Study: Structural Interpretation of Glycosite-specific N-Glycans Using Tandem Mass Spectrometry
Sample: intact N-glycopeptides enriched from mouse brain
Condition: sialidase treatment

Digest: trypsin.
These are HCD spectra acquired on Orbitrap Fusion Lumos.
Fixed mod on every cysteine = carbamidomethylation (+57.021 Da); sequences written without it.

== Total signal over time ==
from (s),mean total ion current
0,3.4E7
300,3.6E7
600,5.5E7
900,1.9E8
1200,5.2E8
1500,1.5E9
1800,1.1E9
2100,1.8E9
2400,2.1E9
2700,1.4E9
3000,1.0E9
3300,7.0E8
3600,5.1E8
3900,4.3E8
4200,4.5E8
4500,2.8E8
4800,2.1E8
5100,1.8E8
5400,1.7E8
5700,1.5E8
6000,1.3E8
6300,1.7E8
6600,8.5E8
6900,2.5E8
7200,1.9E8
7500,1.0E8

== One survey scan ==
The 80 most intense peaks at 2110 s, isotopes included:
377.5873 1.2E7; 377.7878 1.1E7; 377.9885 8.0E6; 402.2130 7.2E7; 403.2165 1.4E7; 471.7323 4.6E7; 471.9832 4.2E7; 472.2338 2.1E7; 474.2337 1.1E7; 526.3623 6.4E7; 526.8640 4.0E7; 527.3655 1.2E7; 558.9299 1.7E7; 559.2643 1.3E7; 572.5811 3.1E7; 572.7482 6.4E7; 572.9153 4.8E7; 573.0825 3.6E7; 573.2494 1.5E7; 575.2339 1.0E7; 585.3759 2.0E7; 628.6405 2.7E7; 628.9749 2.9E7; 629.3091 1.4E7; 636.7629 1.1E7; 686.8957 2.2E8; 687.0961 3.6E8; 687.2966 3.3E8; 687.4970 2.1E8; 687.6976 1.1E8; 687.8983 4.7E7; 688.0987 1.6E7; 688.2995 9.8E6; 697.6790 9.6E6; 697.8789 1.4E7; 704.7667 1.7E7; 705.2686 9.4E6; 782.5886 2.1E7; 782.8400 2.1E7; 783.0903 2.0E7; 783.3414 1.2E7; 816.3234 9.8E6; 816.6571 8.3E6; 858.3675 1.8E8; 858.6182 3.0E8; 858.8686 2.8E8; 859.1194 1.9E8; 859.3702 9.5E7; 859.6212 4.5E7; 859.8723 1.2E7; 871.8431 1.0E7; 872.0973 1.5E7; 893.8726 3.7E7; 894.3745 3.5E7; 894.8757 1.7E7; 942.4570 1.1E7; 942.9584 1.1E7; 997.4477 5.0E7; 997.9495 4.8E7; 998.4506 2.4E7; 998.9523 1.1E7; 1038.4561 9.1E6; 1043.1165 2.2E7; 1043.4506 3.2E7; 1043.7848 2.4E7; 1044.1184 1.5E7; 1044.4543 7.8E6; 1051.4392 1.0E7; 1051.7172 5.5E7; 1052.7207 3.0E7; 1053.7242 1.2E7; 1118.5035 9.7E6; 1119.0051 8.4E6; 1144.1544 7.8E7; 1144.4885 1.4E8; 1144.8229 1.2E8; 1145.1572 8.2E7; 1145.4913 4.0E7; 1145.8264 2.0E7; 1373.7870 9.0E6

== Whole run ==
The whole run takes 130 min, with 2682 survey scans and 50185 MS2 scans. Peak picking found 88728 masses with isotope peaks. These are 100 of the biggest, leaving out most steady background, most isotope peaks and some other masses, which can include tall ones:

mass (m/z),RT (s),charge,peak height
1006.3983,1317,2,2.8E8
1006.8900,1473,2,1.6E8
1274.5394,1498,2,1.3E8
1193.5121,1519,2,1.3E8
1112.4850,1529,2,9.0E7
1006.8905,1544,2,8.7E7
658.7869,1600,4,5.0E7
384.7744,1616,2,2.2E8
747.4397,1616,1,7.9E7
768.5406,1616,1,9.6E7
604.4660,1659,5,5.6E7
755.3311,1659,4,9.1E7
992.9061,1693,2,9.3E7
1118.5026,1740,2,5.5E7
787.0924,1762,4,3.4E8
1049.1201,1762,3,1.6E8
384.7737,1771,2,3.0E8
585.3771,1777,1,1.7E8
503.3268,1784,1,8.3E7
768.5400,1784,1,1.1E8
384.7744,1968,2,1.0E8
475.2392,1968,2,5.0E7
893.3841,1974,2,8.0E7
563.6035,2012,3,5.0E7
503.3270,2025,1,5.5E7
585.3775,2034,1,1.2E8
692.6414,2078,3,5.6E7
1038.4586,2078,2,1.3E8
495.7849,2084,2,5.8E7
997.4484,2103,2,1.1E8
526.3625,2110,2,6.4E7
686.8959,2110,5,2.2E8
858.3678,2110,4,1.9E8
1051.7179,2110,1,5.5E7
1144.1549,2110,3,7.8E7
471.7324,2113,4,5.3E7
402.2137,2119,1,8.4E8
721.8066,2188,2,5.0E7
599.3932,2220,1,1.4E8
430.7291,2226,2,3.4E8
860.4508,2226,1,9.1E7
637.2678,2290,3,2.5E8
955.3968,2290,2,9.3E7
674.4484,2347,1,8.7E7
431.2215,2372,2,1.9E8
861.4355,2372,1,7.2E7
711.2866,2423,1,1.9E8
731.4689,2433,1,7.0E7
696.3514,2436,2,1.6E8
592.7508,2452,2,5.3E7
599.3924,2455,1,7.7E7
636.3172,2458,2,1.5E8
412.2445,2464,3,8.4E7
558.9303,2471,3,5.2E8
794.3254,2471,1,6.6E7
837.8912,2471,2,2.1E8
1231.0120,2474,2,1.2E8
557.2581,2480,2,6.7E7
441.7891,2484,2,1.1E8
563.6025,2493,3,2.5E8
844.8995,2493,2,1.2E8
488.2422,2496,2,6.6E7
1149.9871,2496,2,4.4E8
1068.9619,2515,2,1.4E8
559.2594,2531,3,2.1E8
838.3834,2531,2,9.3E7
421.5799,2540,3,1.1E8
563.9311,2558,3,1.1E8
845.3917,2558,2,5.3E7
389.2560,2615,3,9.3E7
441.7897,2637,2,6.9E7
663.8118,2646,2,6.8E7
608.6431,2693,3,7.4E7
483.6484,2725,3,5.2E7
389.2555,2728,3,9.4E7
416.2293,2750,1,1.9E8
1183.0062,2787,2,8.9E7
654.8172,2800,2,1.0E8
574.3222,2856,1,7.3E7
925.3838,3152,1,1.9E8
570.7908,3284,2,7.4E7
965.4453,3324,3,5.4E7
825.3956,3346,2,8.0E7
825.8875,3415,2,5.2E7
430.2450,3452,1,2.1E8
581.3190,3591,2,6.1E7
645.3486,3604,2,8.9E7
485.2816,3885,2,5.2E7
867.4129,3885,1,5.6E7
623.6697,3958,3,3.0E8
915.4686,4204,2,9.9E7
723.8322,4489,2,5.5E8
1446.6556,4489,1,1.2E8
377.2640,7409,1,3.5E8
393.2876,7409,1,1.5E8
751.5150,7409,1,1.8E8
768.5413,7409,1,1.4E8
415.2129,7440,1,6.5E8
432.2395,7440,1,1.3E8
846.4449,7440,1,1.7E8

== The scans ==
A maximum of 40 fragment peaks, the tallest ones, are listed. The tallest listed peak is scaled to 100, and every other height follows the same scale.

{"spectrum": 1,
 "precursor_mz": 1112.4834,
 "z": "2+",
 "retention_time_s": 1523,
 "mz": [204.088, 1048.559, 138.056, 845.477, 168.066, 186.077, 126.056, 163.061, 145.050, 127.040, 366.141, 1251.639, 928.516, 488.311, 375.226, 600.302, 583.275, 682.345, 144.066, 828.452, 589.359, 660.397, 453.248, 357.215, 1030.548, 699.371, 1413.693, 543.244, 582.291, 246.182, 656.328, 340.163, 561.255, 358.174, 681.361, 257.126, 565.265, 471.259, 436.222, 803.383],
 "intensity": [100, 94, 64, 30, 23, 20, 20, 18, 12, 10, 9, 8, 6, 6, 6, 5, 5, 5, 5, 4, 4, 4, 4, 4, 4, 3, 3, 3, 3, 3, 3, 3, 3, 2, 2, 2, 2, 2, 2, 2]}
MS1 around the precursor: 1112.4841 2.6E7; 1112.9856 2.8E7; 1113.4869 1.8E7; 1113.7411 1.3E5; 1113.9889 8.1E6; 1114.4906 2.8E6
ID: AN(+1378.48)ATIEVK
Est. probability: 0.90
From: Neuroplastin (Nptn, P97300)
Peaks accounted for: 138.056 (HexNAc fragment oxonium), 144.066 (HexNAc fragment oxonium), 168.066 (HexNAc-2H2O oxonium), 186.077 (HexNAc-H2O oxonium), 204.088 (HexNAc oxonium), 246.182 (y2+), 257.126 (b3+), 340.163 (b4-H2O+), 357.215 (y3-H2O+), 358.174 (b4+), 366.141 (HexHexNAc oxonium), 375.226 (y3+), 453.248 (b5-H2O+), 471.259 (b5+), 488.311 (y4+), 582.291 (b6-H2O+), 583.275 (b6-NH3+), 589.359 (y5+), 600.302 (b6+), 660.397 (y6+), 681.361 (b7-H2O+), 682.345 (b7-NH3+), 699.371 (b7+), 845.477 (Y0+), 1048.559 (Y1+), 1251.639 (Y2+), 1413.693 (Y3+)

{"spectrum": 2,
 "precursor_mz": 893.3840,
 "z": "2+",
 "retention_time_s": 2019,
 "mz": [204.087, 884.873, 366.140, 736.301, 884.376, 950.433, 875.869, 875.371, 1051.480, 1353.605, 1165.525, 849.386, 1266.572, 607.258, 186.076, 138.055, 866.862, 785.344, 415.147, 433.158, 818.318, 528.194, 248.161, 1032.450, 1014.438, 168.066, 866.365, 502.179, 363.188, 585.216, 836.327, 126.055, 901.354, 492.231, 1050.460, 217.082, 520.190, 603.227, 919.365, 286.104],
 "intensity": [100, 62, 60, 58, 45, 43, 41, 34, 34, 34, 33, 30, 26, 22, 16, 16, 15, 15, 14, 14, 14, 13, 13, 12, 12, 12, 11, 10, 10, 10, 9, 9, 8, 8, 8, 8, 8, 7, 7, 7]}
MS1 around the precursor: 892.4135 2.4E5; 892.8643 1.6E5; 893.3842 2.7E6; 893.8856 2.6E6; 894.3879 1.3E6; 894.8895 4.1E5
ID: ESSESTNTTIEDEDTK
Est. probability: 0.99
From: Calcium/calmodulin-dependent protein kinase type II subunit alpha (Camk2a, P11798)
Peaks accounted for: 217.082 (b2+), 248.161 (y2+), 286.104 (b3-H2O+), 363.188 (y3+), 415.147 (b4-H2O+), 433.158 (b4+), 492.231 (y4+), 502.179 (b5-H2O+), 520.190 (b5+), 603.227 (b6-H2O+), 607.258 (y5+), 736.301 (y6+), 785.344 (y14++), 818.318 (b8-H2O+), 836.327 (b8+), 849.386 (y7+), 884.376 (precursor-H2O++), 884.873 (precursor-NH3++), 919.365 (b9-H2O+), 950.433 (y8+), 1032.450 (b10-H2O+), 1050.460 (b10+), 1051.480 (y9+), 1165.525 (y10+), 1266.572 (y11+), 1353.605 (y12+)

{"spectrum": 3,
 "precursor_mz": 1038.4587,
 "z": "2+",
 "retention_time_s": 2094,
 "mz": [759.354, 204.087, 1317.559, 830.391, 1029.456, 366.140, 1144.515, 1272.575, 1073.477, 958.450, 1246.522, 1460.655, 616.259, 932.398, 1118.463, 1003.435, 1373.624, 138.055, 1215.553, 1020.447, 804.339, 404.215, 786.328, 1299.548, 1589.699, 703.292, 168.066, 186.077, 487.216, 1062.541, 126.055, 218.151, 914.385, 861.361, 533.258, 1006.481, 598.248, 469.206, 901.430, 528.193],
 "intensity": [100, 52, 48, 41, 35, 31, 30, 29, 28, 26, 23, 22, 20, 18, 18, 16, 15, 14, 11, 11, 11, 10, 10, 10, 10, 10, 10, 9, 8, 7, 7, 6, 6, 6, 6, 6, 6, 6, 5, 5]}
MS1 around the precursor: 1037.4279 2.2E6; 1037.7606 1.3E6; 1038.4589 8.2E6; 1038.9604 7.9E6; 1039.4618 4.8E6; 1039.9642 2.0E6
ID: AGEASAESTGAADGAAPEEGEAK
Est. probability: 0.99
From: Brain acid soluble protein 1 (Basp1, Q91XV3)
Peaks accounted for: 218.151 (y2+), 404.215 (y4+), 469.206 (b6-H2O+), 487.216 (b6+), 533.258 (y5+), 598.248 (b7-H2O+), 616.259 (b7+), 703.292 (b8+), 759.354 (y7+), 786.328 (b9-H2O+), 804.339 (b9+), 830.391 (y8+), 861.361 (b10+), 901.430 (y9+), 914.385 (b11-H2O+), 932.398 (b11+), 958.450 (y10+), 1003.435 (b12+), 1029.456 (precursor-H2O++), 1073.477 (y11+), 1118.463 (b13+), 1144.515 (y12+), 1215.553 (y13+), 1246.522 (b15+), 1272.575 (y14+), 1299.548 (b16-H2O+), 1317.559 (b16+), 1373.624 (y15+), 1460.655 (y16+), 1589.699 (y17+)

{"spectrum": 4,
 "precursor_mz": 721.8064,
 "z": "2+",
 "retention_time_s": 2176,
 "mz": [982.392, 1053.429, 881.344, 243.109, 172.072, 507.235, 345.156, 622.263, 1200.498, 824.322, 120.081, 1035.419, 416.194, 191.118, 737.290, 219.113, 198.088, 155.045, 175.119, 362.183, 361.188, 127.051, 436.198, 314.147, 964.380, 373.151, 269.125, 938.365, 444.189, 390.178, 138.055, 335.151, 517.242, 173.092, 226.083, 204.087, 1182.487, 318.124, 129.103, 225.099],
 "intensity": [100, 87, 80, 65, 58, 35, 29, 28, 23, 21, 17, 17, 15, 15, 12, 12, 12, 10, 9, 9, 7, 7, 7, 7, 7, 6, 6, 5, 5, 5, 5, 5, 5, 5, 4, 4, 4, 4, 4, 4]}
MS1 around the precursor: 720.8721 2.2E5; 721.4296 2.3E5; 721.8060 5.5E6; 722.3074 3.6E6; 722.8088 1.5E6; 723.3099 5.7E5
ID: GNAFATGSDDATCR
Est. probability: 0.99
From: Guanine nucleotide-binding protein G(I)/G(S)/G(T) subunit beta-1 (Gnb1, P62874)
Peaks accounted for: 120.081 (immonium F), 155.045 (b2-NH3+), 172.072 (b2+), 173.092 (int. AT), 175.119 (y1+), 191.118 (int. AF-CO), 219.113 (int. AF), 225.099 (b3-H2O+), 226.083 (b3-NH3+), 243.109 (b3+), 318.124 (y2-NH3+), 335.151 (y2+), 362.183 (a4+), 373.151 (b4-NH3+), 390.178 (b4+), 436.198 (y3+), 444.189 (b5-NH3+), 507.235 (y4+), 622.263 (y5+), 737.290 (y6+), 824.322 (y7+), 881.344 (y8+), 964.380 (y9-H2O+), 982.392 (y9+), 1035.419 (y10-H2O+), 1053.429 (y10+), 1182.487 (y11-H2O+), 1200.498 (y11+)

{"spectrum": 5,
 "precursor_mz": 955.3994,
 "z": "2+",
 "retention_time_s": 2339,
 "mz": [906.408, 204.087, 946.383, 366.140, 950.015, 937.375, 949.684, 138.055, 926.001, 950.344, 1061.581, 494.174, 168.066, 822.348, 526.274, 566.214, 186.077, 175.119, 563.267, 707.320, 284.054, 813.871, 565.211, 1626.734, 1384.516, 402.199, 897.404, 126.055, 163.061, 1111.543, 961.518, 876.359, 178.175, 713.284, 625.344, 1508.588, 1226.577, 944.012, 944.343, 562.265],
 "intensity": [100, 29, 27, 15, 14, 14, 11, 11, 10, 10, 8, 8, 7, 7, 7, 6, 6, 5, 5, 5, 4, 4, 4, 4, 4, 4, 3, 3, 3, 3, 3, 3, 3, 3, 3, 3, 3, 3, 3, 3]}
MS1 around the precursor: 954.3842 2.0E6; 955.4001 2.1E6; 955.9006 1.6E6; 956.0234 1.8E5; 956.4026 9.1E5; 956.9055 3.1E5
ID: SAKDS(+79.97)DDEEEVVHVDR
Est. probability: 0.85
Also possible: none of these [0.15]
From: Syntaxin-1B (Stx1b, P61264)
Peaks accounted for: 175.119 (y1+), 402.199 (b4+), 526.274 (y4+), 625.344 (y5+), 876.359 (y14++), 906.408 (precursor-H3PO4++), 946.383 (precursor-H2O++), 1111.543 (y9+), 1226.577 (y10+), 1384.516 (b12+), 1508.588 (y12+)

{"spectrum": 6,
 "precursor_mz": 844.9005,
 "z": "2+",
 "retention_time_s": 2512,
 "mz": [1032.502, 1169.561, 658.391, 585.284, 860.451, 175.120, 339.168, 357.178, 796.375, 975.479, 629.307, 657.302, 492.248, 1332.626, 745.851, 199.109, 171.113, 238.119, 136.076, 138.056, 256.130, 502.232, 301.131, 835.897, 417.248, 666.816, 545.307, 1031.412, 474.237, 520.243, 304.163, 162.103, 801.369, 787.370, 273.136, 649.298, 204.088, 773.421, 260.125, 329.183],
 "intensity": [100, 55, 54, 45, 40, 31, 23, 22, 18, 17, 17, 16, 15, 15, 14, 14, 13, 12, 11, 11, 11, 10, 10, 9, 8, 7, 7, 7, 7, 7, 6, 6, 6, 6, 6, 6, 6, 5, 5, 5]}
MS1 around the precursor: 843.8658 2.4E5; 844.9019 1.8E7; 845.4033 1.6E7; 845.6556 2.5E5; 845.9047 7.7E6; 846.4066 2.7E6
ID: PTGTYHGDSDLQLER
Est. probability: 0.99
From: Tubulin beta-4B chain (Tubb4b, P68372) (or a close relative)
Peaks accounted for: 136.076 (immonium Y), 171.113 (a2+), 175.120 (y1+), 199.109 (b2+), 238.119 (b3-H2O+), 256.130 (b3+), 260.125 (int. TGT), 273.136 (int. YH-CO), 301.131 (int. YH), 304.163 (y2+), 329.183 (a4+), 339.168 (b4-H2O+), 357.178 (b4+), 417.248 (y3+), 492.248 (a5+), 502.232 (b5-H2O+), 520.243 (b5+), 545.307 (y4+), 585.284 (y10++), 629.307 (a6+), 657.302 (b6+), 658.391 (y5+), 666.816 (y11++), 745.851 (y13++), 773.421 (y6+), 787.370 (y14-H2O++), 796.375 (y14++), 835.897 (precursor-H2O++), 860.451 (y7+), 975.479 (y8+), 1031.412 (b10+), 1032.502 (y9+), 1169.561 (y10+), 1332.626 (y11+)

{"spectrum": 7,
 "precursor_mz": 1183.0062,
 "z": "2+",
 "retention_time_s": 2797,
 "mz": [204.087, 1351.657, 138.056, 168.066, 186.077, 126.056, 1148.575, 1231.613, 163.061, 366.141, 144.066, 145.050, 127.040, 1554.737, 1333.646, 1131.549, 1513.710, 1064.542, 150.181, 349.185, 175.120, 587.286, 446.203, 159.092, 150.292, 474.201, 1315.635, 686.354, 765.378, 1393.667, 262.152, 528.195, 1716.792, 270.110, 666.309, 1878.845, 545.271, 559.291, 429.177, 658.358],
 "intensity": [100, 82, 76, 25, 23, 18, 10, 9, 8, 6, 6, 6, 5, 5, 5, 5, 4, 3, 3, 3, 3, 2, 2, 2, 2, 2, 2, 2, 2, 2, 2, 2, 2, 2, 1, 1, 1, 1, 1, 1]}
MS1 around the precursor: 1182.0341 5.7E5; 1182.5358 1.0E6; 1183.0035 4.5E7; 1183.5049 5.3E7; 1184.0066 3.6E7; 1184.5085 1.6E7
ID: GTEWLVN(+1216.42)SSR
Est. probability: 0.90
From: Contactin-1 (Cntn1, P12960)
Peaks accounted for: 138.056 (HexNAc fragment oxonium), 144.066 (HexNAc fragment oxonium), 159.092 (immonium W), 168.066 (HexNAc-2H2O oxonium), 175.120 (y1+), 186.077 (HexNAc-H2O oxonium), 204.087 (HexNAc oxonium), 262.152 (y2+), 270.110 (b3-H2O+), 349.185 (y3+), 366.141 (HexHexNAc oxonium), 446.203 (y4-NH3+), 474.201 (b4+), 528.195 (Hex2HexNAc oxonium), 545.271 (y5-NH3+), 559.291 (a5+), 587.286 (b5+), 658.358 (y6-NH3+), 686.354 (b6+), 1148.575 (Y0+), 1351.657 (Y1+), 1554.737 (Y2+), 1716.792 (Y3+), 1878.845 (Y4+)

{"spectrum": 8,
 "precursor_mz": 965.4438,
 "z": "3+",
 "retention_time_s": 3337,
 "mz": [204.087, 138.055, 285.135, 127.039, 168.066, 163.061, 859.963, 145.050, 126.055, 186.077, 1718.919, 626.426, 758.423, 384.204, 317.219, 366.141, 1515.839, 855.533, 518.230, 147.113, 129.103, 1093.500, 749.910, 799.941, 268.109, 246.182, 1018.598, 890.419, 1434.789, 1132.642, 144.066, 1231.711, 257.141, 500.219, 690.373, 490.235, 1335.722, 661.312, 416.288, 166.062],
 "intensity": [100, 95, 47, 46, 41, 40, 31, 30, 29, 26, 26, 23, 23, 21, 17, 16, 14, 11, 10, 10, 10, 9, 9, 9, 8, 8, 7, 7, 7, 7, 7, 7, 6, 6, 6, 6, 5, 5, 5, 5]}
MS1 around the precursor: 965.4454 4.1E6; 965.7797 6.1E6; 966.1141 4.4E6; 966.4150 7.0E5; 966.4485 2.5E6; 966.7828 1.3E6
ID: NYM(+15.99)SNPSYNYEIVNRASLACGPMVK
Est. probability: 0.55
Also possible: none of these [0.45]
From: Cytoplasmic dynein 1 heavy chain 1 (Dync1h1, Q9JHU4), if the peptide is right
Peaks accounted for: 129.103 (y1-H2O+), 147.113 (y1+), 246.182 (y2+), 749.910 (y14-NH3++), 758.423 (y14++), 1093.500 (b19-H2O++), 1515.839 (y14+)

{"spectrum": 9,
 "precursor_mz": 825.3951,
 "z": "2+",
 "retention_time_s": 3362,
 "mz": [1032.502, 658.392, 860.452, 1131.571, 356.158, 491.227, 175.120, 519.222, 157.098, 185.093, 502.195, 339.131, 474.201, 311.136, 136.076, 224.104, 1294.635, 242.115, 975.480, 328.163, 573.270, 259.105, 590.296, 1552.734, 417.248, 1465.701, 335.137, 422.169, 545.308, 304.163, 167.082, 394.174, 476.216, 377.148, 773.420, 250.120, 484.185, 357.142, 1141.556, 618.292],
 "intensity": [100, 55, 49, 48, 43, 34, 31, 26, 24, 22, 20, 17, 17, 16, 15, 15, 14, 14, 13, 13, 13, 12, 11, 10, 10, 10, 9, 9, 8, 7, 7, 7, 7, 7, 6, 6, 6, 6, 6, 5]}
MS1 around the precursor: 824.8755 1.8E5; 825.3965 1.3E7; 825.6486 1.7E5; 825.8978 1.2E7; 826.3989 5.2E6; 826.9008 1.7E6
ID: PSGNYVGDSDLQLER
Est. probability: 0.99
From: Tubulin beta-3 chain (Tubb3, Q9ERD7) (or a close relative)
Peaks accounted for: 136.076 (immonium Y), 157.098 (a2+), 167.082 (b2-H2O+), 175.120 (y1+), 185.093 (b2+), 224.104 (b3-H2O+), 242.115 (b3+), 259.105 (int. SGN), 304.163 (y2+), 328.163 (a4+), 335.137 (int. GNY), 339.131 (b4-NH3+), 356.158 (b4+), 417.248 (y3+), 422.169 (int. SGNY), 491.227 (a5+), 502.195 (b5-NH3+), 519.222 (b5+), 545.308 (y4+), 590.296 (a6+), 618.292 (b6+), 658.392 (y5+), 773.420 (y6+), 860.452 (y7+), 975.480 (y8+), 1032.502 (y9+), 1131.571 (y10+), 1294.635 (y11+), 1465.701 (y13+), 1552.734 (y14+)

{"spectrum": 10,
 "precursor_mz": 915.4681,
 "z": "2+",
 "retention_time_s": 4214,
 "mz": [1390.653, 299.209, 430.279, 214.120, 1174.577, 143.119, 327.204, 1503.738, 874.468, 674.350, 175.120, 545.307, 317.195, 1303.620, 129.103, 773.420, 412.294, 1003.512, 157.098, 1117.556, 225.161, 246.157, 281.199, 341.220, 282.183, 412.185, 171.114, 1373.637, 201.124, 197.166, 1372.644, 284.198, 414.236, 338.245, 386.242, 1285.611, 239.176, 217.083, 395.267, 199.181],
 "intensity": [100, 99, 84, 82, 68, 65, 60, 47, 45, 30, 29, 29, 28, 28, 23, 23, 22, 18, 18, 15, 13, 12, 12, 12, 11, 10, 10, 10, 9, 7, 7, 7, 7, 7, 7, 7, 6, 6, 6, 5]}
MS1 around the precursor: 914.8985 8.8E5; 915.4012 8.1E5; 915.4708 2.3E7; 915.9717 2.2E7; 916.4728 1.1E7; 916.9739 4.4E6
ID: GVGIISEGNETVEDIAAR
Est. probability: 0.99
From: Sodium/potassium-transporting ATPase subunit alpha-3 (Atp1a3, Q6PIC6) (or a close relative)
Peaks accounted for: 129.103 (a2+), 143.119 (int. GI-CO), 157.098 (b2+), 171.114 (int. GI), 175.120 (y1+), 201.124 (int. IS), 214.120 (b3+), 217.083 (int. SE), 246.157 (y2+), 284.198 (int. GII), 299.209 (a4+), 317.195 (y3+), 327.204 (b4+), 430.279 (y4+), 545.307 (y5+), 674.350 (y6+), 773.420 (y7+), 874.468 (y8+), 1003.512 (y9+), 1117.556 (y10+), 1174.577 (y11+), 1303.620 (y12+), 1372.644 (y13-H2O+), 1373.637 (y13-NH3+), 1390.653 (y13+), 1503.738 (y14+)

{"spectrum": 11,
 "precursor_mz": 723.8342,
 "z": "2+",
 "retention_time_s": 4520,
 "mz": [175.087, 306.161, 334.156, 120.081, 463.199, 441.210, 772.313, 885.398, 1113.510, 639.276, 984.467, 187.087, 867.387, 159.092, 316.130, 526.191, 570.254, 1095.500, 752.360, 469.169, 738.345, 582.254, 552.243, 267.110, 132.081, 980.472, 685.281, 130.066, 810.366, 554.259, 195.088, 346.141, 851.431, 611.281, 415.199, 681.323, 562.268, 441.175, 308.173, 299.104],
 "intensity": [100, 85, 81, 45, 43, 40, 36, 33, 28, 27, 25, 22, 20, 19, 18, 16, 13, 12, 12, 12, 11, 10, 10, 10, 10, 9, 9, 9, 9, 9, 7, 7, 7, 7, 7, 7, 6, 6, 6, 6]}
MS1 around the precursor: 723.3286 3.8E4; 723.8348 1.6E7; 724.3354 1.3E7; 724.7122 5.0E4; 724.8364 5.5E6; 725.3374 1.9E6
ID: FWEVISDEHGID
Est. probability: 0.99
From: Tubulin beta-2A chain (Tubb2a, Q7TMM9) (or a close relative)
Peaks accounted for: 120.081 (immonium F), 159.092 (immonium W), 195.088 (int. HG), 267.110 (int. EH), 306.161 (a2+), 308.173 (int. HGI), 316.130 (int. WE), 334.156 (b2+), 415.199 (int. WEV), 441.210 (y4+), 463.199 (b3+), 469.169 (int. SDEH), 552.243 (y5-H2O+), 562.268 (b4+), 570.254 (y5+), 685.281 (y6+), 772.313 (y7+), 867.387 (y8-H2O+), 885.398 (y8+), 984.467 (y9+), 1095.500 (y10-H2O+), 1113.510 (y10+)

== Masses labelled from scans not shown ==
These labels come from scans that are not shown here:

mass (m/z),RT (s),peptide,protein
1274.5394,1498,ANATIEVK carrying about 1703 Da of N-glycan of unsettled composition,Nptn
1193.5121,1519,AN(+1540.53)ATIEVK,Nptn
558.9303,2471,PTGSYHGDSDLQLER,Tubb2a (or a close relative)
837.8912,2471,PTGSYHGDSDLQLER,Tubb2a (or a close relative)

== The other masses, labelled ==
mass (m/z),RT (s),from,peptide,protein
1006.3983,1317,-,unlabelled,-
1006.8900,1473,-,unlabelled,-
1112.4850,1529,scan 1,AN(+1378.48)ATIEVK,Nptn
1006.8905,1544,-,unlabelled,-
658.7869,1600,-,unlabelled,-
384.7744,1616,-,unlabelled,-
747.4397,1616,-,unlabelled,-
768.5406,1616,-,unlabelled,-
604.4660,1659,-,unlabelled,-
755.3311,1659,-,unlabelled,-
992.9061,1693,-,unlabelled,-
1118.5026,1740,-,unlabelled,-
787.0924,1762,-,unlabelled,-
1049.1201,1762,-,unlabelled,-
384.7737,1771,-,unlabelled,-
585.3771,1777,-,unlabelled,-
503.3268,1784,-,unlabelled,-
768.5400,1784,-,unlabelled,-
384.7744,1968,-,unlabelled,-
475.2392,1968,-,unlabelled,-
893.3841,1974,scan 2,ESSESTNTTIEDEDTK,Camk2a
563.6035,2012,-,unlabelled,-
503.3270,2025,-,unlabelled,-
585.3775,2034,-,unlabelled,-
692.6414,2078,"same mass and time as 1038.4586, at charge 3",AGEASAESTGAADGAAPEEGEAK,Basp1
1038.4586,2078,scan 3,AGEASAESTGAADGAAPEEGEAK,Basp1
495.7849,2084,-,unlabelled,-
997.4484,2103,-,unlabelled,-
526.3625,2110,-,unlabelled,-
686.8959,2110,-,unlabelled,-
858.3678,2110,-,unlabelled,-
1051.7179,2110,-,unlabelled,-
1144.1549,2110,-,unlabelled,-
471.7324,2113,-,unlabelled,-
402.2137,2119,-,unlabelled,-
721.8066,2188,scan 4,GNAFATGSDDATCR,Gnb1
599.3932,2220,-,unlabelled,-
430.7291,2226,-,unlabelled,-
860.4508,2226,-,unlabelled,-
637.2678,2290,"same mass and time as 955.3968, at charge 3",SAKDS(+79.97)DDEEEVVHVDR,Stx1b
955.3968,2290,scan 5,SAKDS(+79.97)DDEEEVVHVDR,Stx1b
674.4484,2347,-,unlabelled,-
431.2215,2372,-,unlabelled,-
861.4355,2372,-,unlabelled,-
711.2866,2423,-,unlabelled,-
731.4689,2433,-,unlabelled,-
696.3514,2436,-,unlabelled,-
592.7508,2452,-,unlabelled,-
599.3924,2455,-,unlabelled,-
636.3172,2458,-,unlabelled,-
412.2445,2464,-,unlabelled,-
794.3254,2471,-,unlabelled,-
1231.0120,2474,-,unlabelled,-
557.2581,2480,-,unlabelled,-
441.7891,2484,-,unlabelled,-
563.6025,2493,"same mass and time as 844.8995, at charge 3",PTGTYHGDSDLQLER,Tubb4b (or a close relative)
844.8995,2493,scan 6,PTGTYHGDSDLQLER,Tubb4b (or a close relative)
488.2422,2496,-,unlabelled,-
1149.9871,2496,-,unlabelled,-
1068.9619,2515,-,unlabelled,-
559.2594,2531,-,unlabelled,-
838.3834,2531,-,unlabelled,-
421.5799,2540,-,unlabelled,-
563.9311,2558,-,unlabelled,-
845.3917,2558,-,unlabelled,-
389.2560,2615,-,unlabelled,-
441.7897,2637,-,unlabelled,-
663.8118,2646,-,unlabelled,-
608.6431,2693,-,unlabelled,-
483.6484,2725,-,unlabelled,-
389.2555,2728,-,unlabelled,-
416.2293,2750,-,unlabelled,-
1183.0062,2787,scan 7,GTEWLVN(+1216.42)SSR,Cntn1
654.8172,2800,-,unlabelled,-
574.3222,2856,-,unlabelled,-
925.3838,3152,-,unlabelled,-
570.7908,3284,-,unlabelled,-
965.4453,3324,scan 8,NYM(+15.99)SNPSYNYEIVNRASLACGPMVK (uncertain),"Dync1h1, if the peptide is right"
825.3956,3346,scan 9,PSGNYVGDSDLQLER,Tubb3 (or a close relative)
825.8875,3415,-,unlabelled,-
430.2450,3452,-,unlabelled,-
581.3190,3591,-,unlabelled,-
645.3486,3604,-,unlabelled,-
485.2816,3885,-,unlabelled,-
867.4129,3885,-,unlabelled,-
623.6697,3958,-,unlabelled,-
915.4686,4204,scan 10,GVGIISEGNETVEDIAAR,Atp1a3 (or a close relative)
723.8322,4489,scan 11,FWEVISDEHGID,Tubb2a (or a close relative)
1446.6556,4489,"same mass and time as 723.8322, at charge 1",FWEVISDEHGID,Tubb2a (or a close relative)
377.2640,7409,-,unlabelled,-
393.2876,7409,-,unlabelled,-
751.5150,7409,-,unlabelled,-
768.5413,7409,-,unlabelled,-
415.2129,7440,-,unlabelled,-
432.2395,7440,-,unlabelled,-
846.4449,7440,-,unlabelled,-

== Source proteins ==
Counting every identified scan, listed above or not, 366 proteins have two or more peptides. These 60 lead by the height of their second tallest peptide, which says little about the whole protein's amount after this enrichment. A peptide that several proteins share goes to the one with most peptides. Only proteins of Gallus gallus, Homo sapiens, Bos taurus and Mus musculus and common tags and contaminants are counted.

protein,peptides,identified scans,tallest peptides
"Tubulin beta-2A chain (Tubb2a, Q7TMM9)",76,569,5.5E8 2.1E8 4.8E7
"Neuroplastin (Nptn, P97300)",8,139,1.3E8 2.2E7 1.3E7
"Sodium/potassium-transporting ATPase subunit beta-2 (Atp1b2, P14231)",6,77,3.4E7 2.2E7 4.8E6
"Excitatory amino acid transporter 2 (Slc1a2, P43006)",9,152,2.6E7 2.0E7 3.2E6
"Syntaxin-1B (Stx1b, P61264)",16,60,9.3E7 2.0E7 1.8E7
"Neurofilament medium polypeptide (Nefm, P08553)",24,87,4.0E7 1.9E7 9.5E6
"Neurotrimin (Ntm, Q99PJ0)",10,61,2.2E7 1.7E7 3.2E6
"Tubulin beta-4B chain (Tubb4b, P68372) (or a close relative)",21,219,1.2E8 1.5E7 4.1E6
"Contactin-1 (Cntn1, P12960)",15,145,8.9E7 1.4E7 5.5E6
"Disintegrin and metalloproteinase domain-containing protein 22 (Adam22, Q9R1V6)",3,20,1.7E7 1.4E7 7.2E5
"Tubulin alpha-1A chain (Tuba1a, P68369) (or a close relative)",58,657,1.3E7 1.3E7 1.2E7
"Prenylcysteine oxidase 1 (Pcyox1, Q9CQF9)",6,10,1.5E7 1.2E7 2.5E6
"Heat shock protein HSP 90-beta (Hsp90ab1, P11499)",18,44,1.2E7 1.1E7 4.1E6
"Sodium/potassium-transporting ATPase subunit alpha-3 (Atp1a3, Q6PIC6)",39,261,9.9E7 8.7E6 5.8E6
"Ankyrin-2 (Ank2, Q8C8R3)",14,49,1.8E7 8.6E6 4.9E6
"Tubulin beta-3 chain (Tubb3, Q9ERD7) (or a close relative)",16,103,8.0E7 8.5E6 1.9E6
"Brain acid soluble protein 1 (Basp1, Q91XV3)",24,225,1.3E8 8.0E6 6.1E6
"Non-selective voltage-gated ion channel VDAC1 (Vdac1, Q60932)",11,136,1.6E7 8.0E6 7.8E6
"Contactin-associated protein-like 2 (Cntnap2, Q9CPW0)",3,9,1.4E7 7.8E6 2.5E6
"Nucleophosmin (Npm1, Q61937)",25,56,8.8E6 7.6E6 5.0E6
"Beta-soluble NSF attachment protein (Napb, P28663)",4,22,2.0E7 7.6E6 7.2E6
"Neurofascin (Nfasc, Q810U3)",7,26,2.6E7 7.5E6 9.2E5
"Non-selective voltage-gated ion channel VDAC2 (Vdac2, Q60930)",4,86,2.7E7 7.4E6 1.0E6
"Syntaxin-1A (Stx1a, O35526)",6,33,2.9E7 7.0E6 4.5E6
"Sodium/potassium-transporting ATPase subunit alpha-2 (Atp1a2, Q6PIE5)",11,39,7.0E6 6.9E6 2.0E6
"BDNF/NT-3 growth factors receptor (Ntrk2, P15209)",3,31,1.6E7 6.9E6 9.1E5
"Guanine nucleotide-binding protein G(I)/G(S)/G(T) subunit beta-2 (Gnb2, P62880)",7,24,2.3E7 6.9E6 2.5E5
"Heat shock protein HSP 90-alpha (Hsp90aa1, P07901)",15,54,3.7E7 6.8E6 6.3E6
"Microtubule-associated protein 2 (Map2, P20357)",29,184,7.1E6 6.7E6 5.6E6
"Spectrin beta chain, non-erythrocytic 1 (Sptbn1, Q62261)",14,32,8.0E6 6.1E6 4.7E6
"Fructose-bisphosphate aldolase A (Aldoa, P05064)",6,22,9.9E6 5.7E6 1.1E6
"Calnexin (Canx, P35564)",7,13,1.0E7 5.6E6 2.2E6
"Dematin (Dmtn, Q9WV69)",3,16,2.1E7 5.5E6 4.0E6
"Guanine nucleotide-binding protein G(i) subunit alpha-1 (Gnai1, B2RSH2)",4,8,6.5E6 5.2E6 3.3E5
"Tyrosine-protein phosphatase non-receptor type substrate 1 (Sirpa, P97797)",10,70,7.3E6 5.1E6 2.8E6
"Cytochrome c, somatic (Cycs, P62897)",3,9,5.9E6 5.1E6 9.2E4
"Tubulin alpha-4A chain (Tuba4a, P68368)",12,30,5.6E6 4.6E6 2.8E6
"Microtubule-associated protein 1A (Map1a, Q9QYR6)",14,62,4.6E6 4.5E6 3.4E6
"Prolow-density lipoprotein receptor-related protein 1 (Lrp1, Q91ZX7)",11,22,9.3E6 4.5E6 3.4E6
"Myristoylated alanine-rich C-kinase substrate (Marcks, P26645)",18,60,1.3E7 4.4E6 3.6E6
"Endoplasmin (Hsp90b1, P08113)",5,22,4.6E6 4.4E6 2.5E6
"cAMP-dependent protein kinase type II-beta regulatory subunit (Prkar2b, P31324)",4,12,9.5E6 4.3E6 1.3E6
"Glyceraldehyde-3-phosphate dehydrogenase (Gapdh, P16858)",38,318,3.6E7 4.2E6 3.5E6
"Synaptic vesicle glycoprotein 2A (Sv2a, Q9JIS5)",7,27,1.0E7 4.1E6 8.7E5
"Neural cell adhesion molecule 2 (Ncam2, O35136)",2,10,1.7E7 4.1E6
"ATP synthase F(1) complex catalytic subunit beta, mitochondrial (Atp5f1b, P56480)",25,83,2.0E7 4.0E6 3.5E6
"Succinate dehydrogenase [ubiquinone] flavoprotein subunit, mitochondrial (Sdha, Q8K2B3)",7,18,1.0E7 4.0E6 1.5E6
"Myelin-oligodendrocyte glycoprotein (Mog, Q61885)",3,43,7.1E6 3.9E6 9.9E5
"Microtubule-associated protein 1B (Map1b, P14873)",46,124,1.0E7 3.8E6 3.3E6
"Tenascin-R (Tnr, Q8BYI9)",13,39,9.6E6 3.8E6 3.1E6
"Cytochrome b-c1 complex subunit 1, mitochondrial (Uqcrc1, Q9CZ13)",5,31,4.8E6 3.7E6 2.4E6
"Neurofilament heavy polypeptide (Nefh, P19246)",8,17,1.4E7 3.6E6 1.6E6
"14-3-3 protein zeta/delta (Ywhaz, P63101)",7,71,2.3E7 3.5E6 1.5E6
"Neurofilament light polypeptide (Nefl, P08551)",17,96,4.7E6 3.4E6 3.3E6
"Actin, cytoplasmic 2 (Actg1, P63260)",18,74,6.3E6 3.4E6 2.5E6
"CD166 antigen (Alcam, Q61490)",4,24,4.1E6 3.4E6 1.0E6
"Neural cell adhesion molecule 1 (Ncam1, P13595)",21,93,1.1E7 3.3E6 3.2E6
"Synapsin-1 (Syn1, O88935)",15,61,4.7E6 3.3E6 2.3E6
"Glutamate receptor ionotropic, NMDA 2B (Grin2b, Q01097)",4,21,4.9E6 3.3E6 2.4E6
"Synaptotagmin-1 (Syt1, P46096)",6,9,5.6E6 3.2E6 1.8E6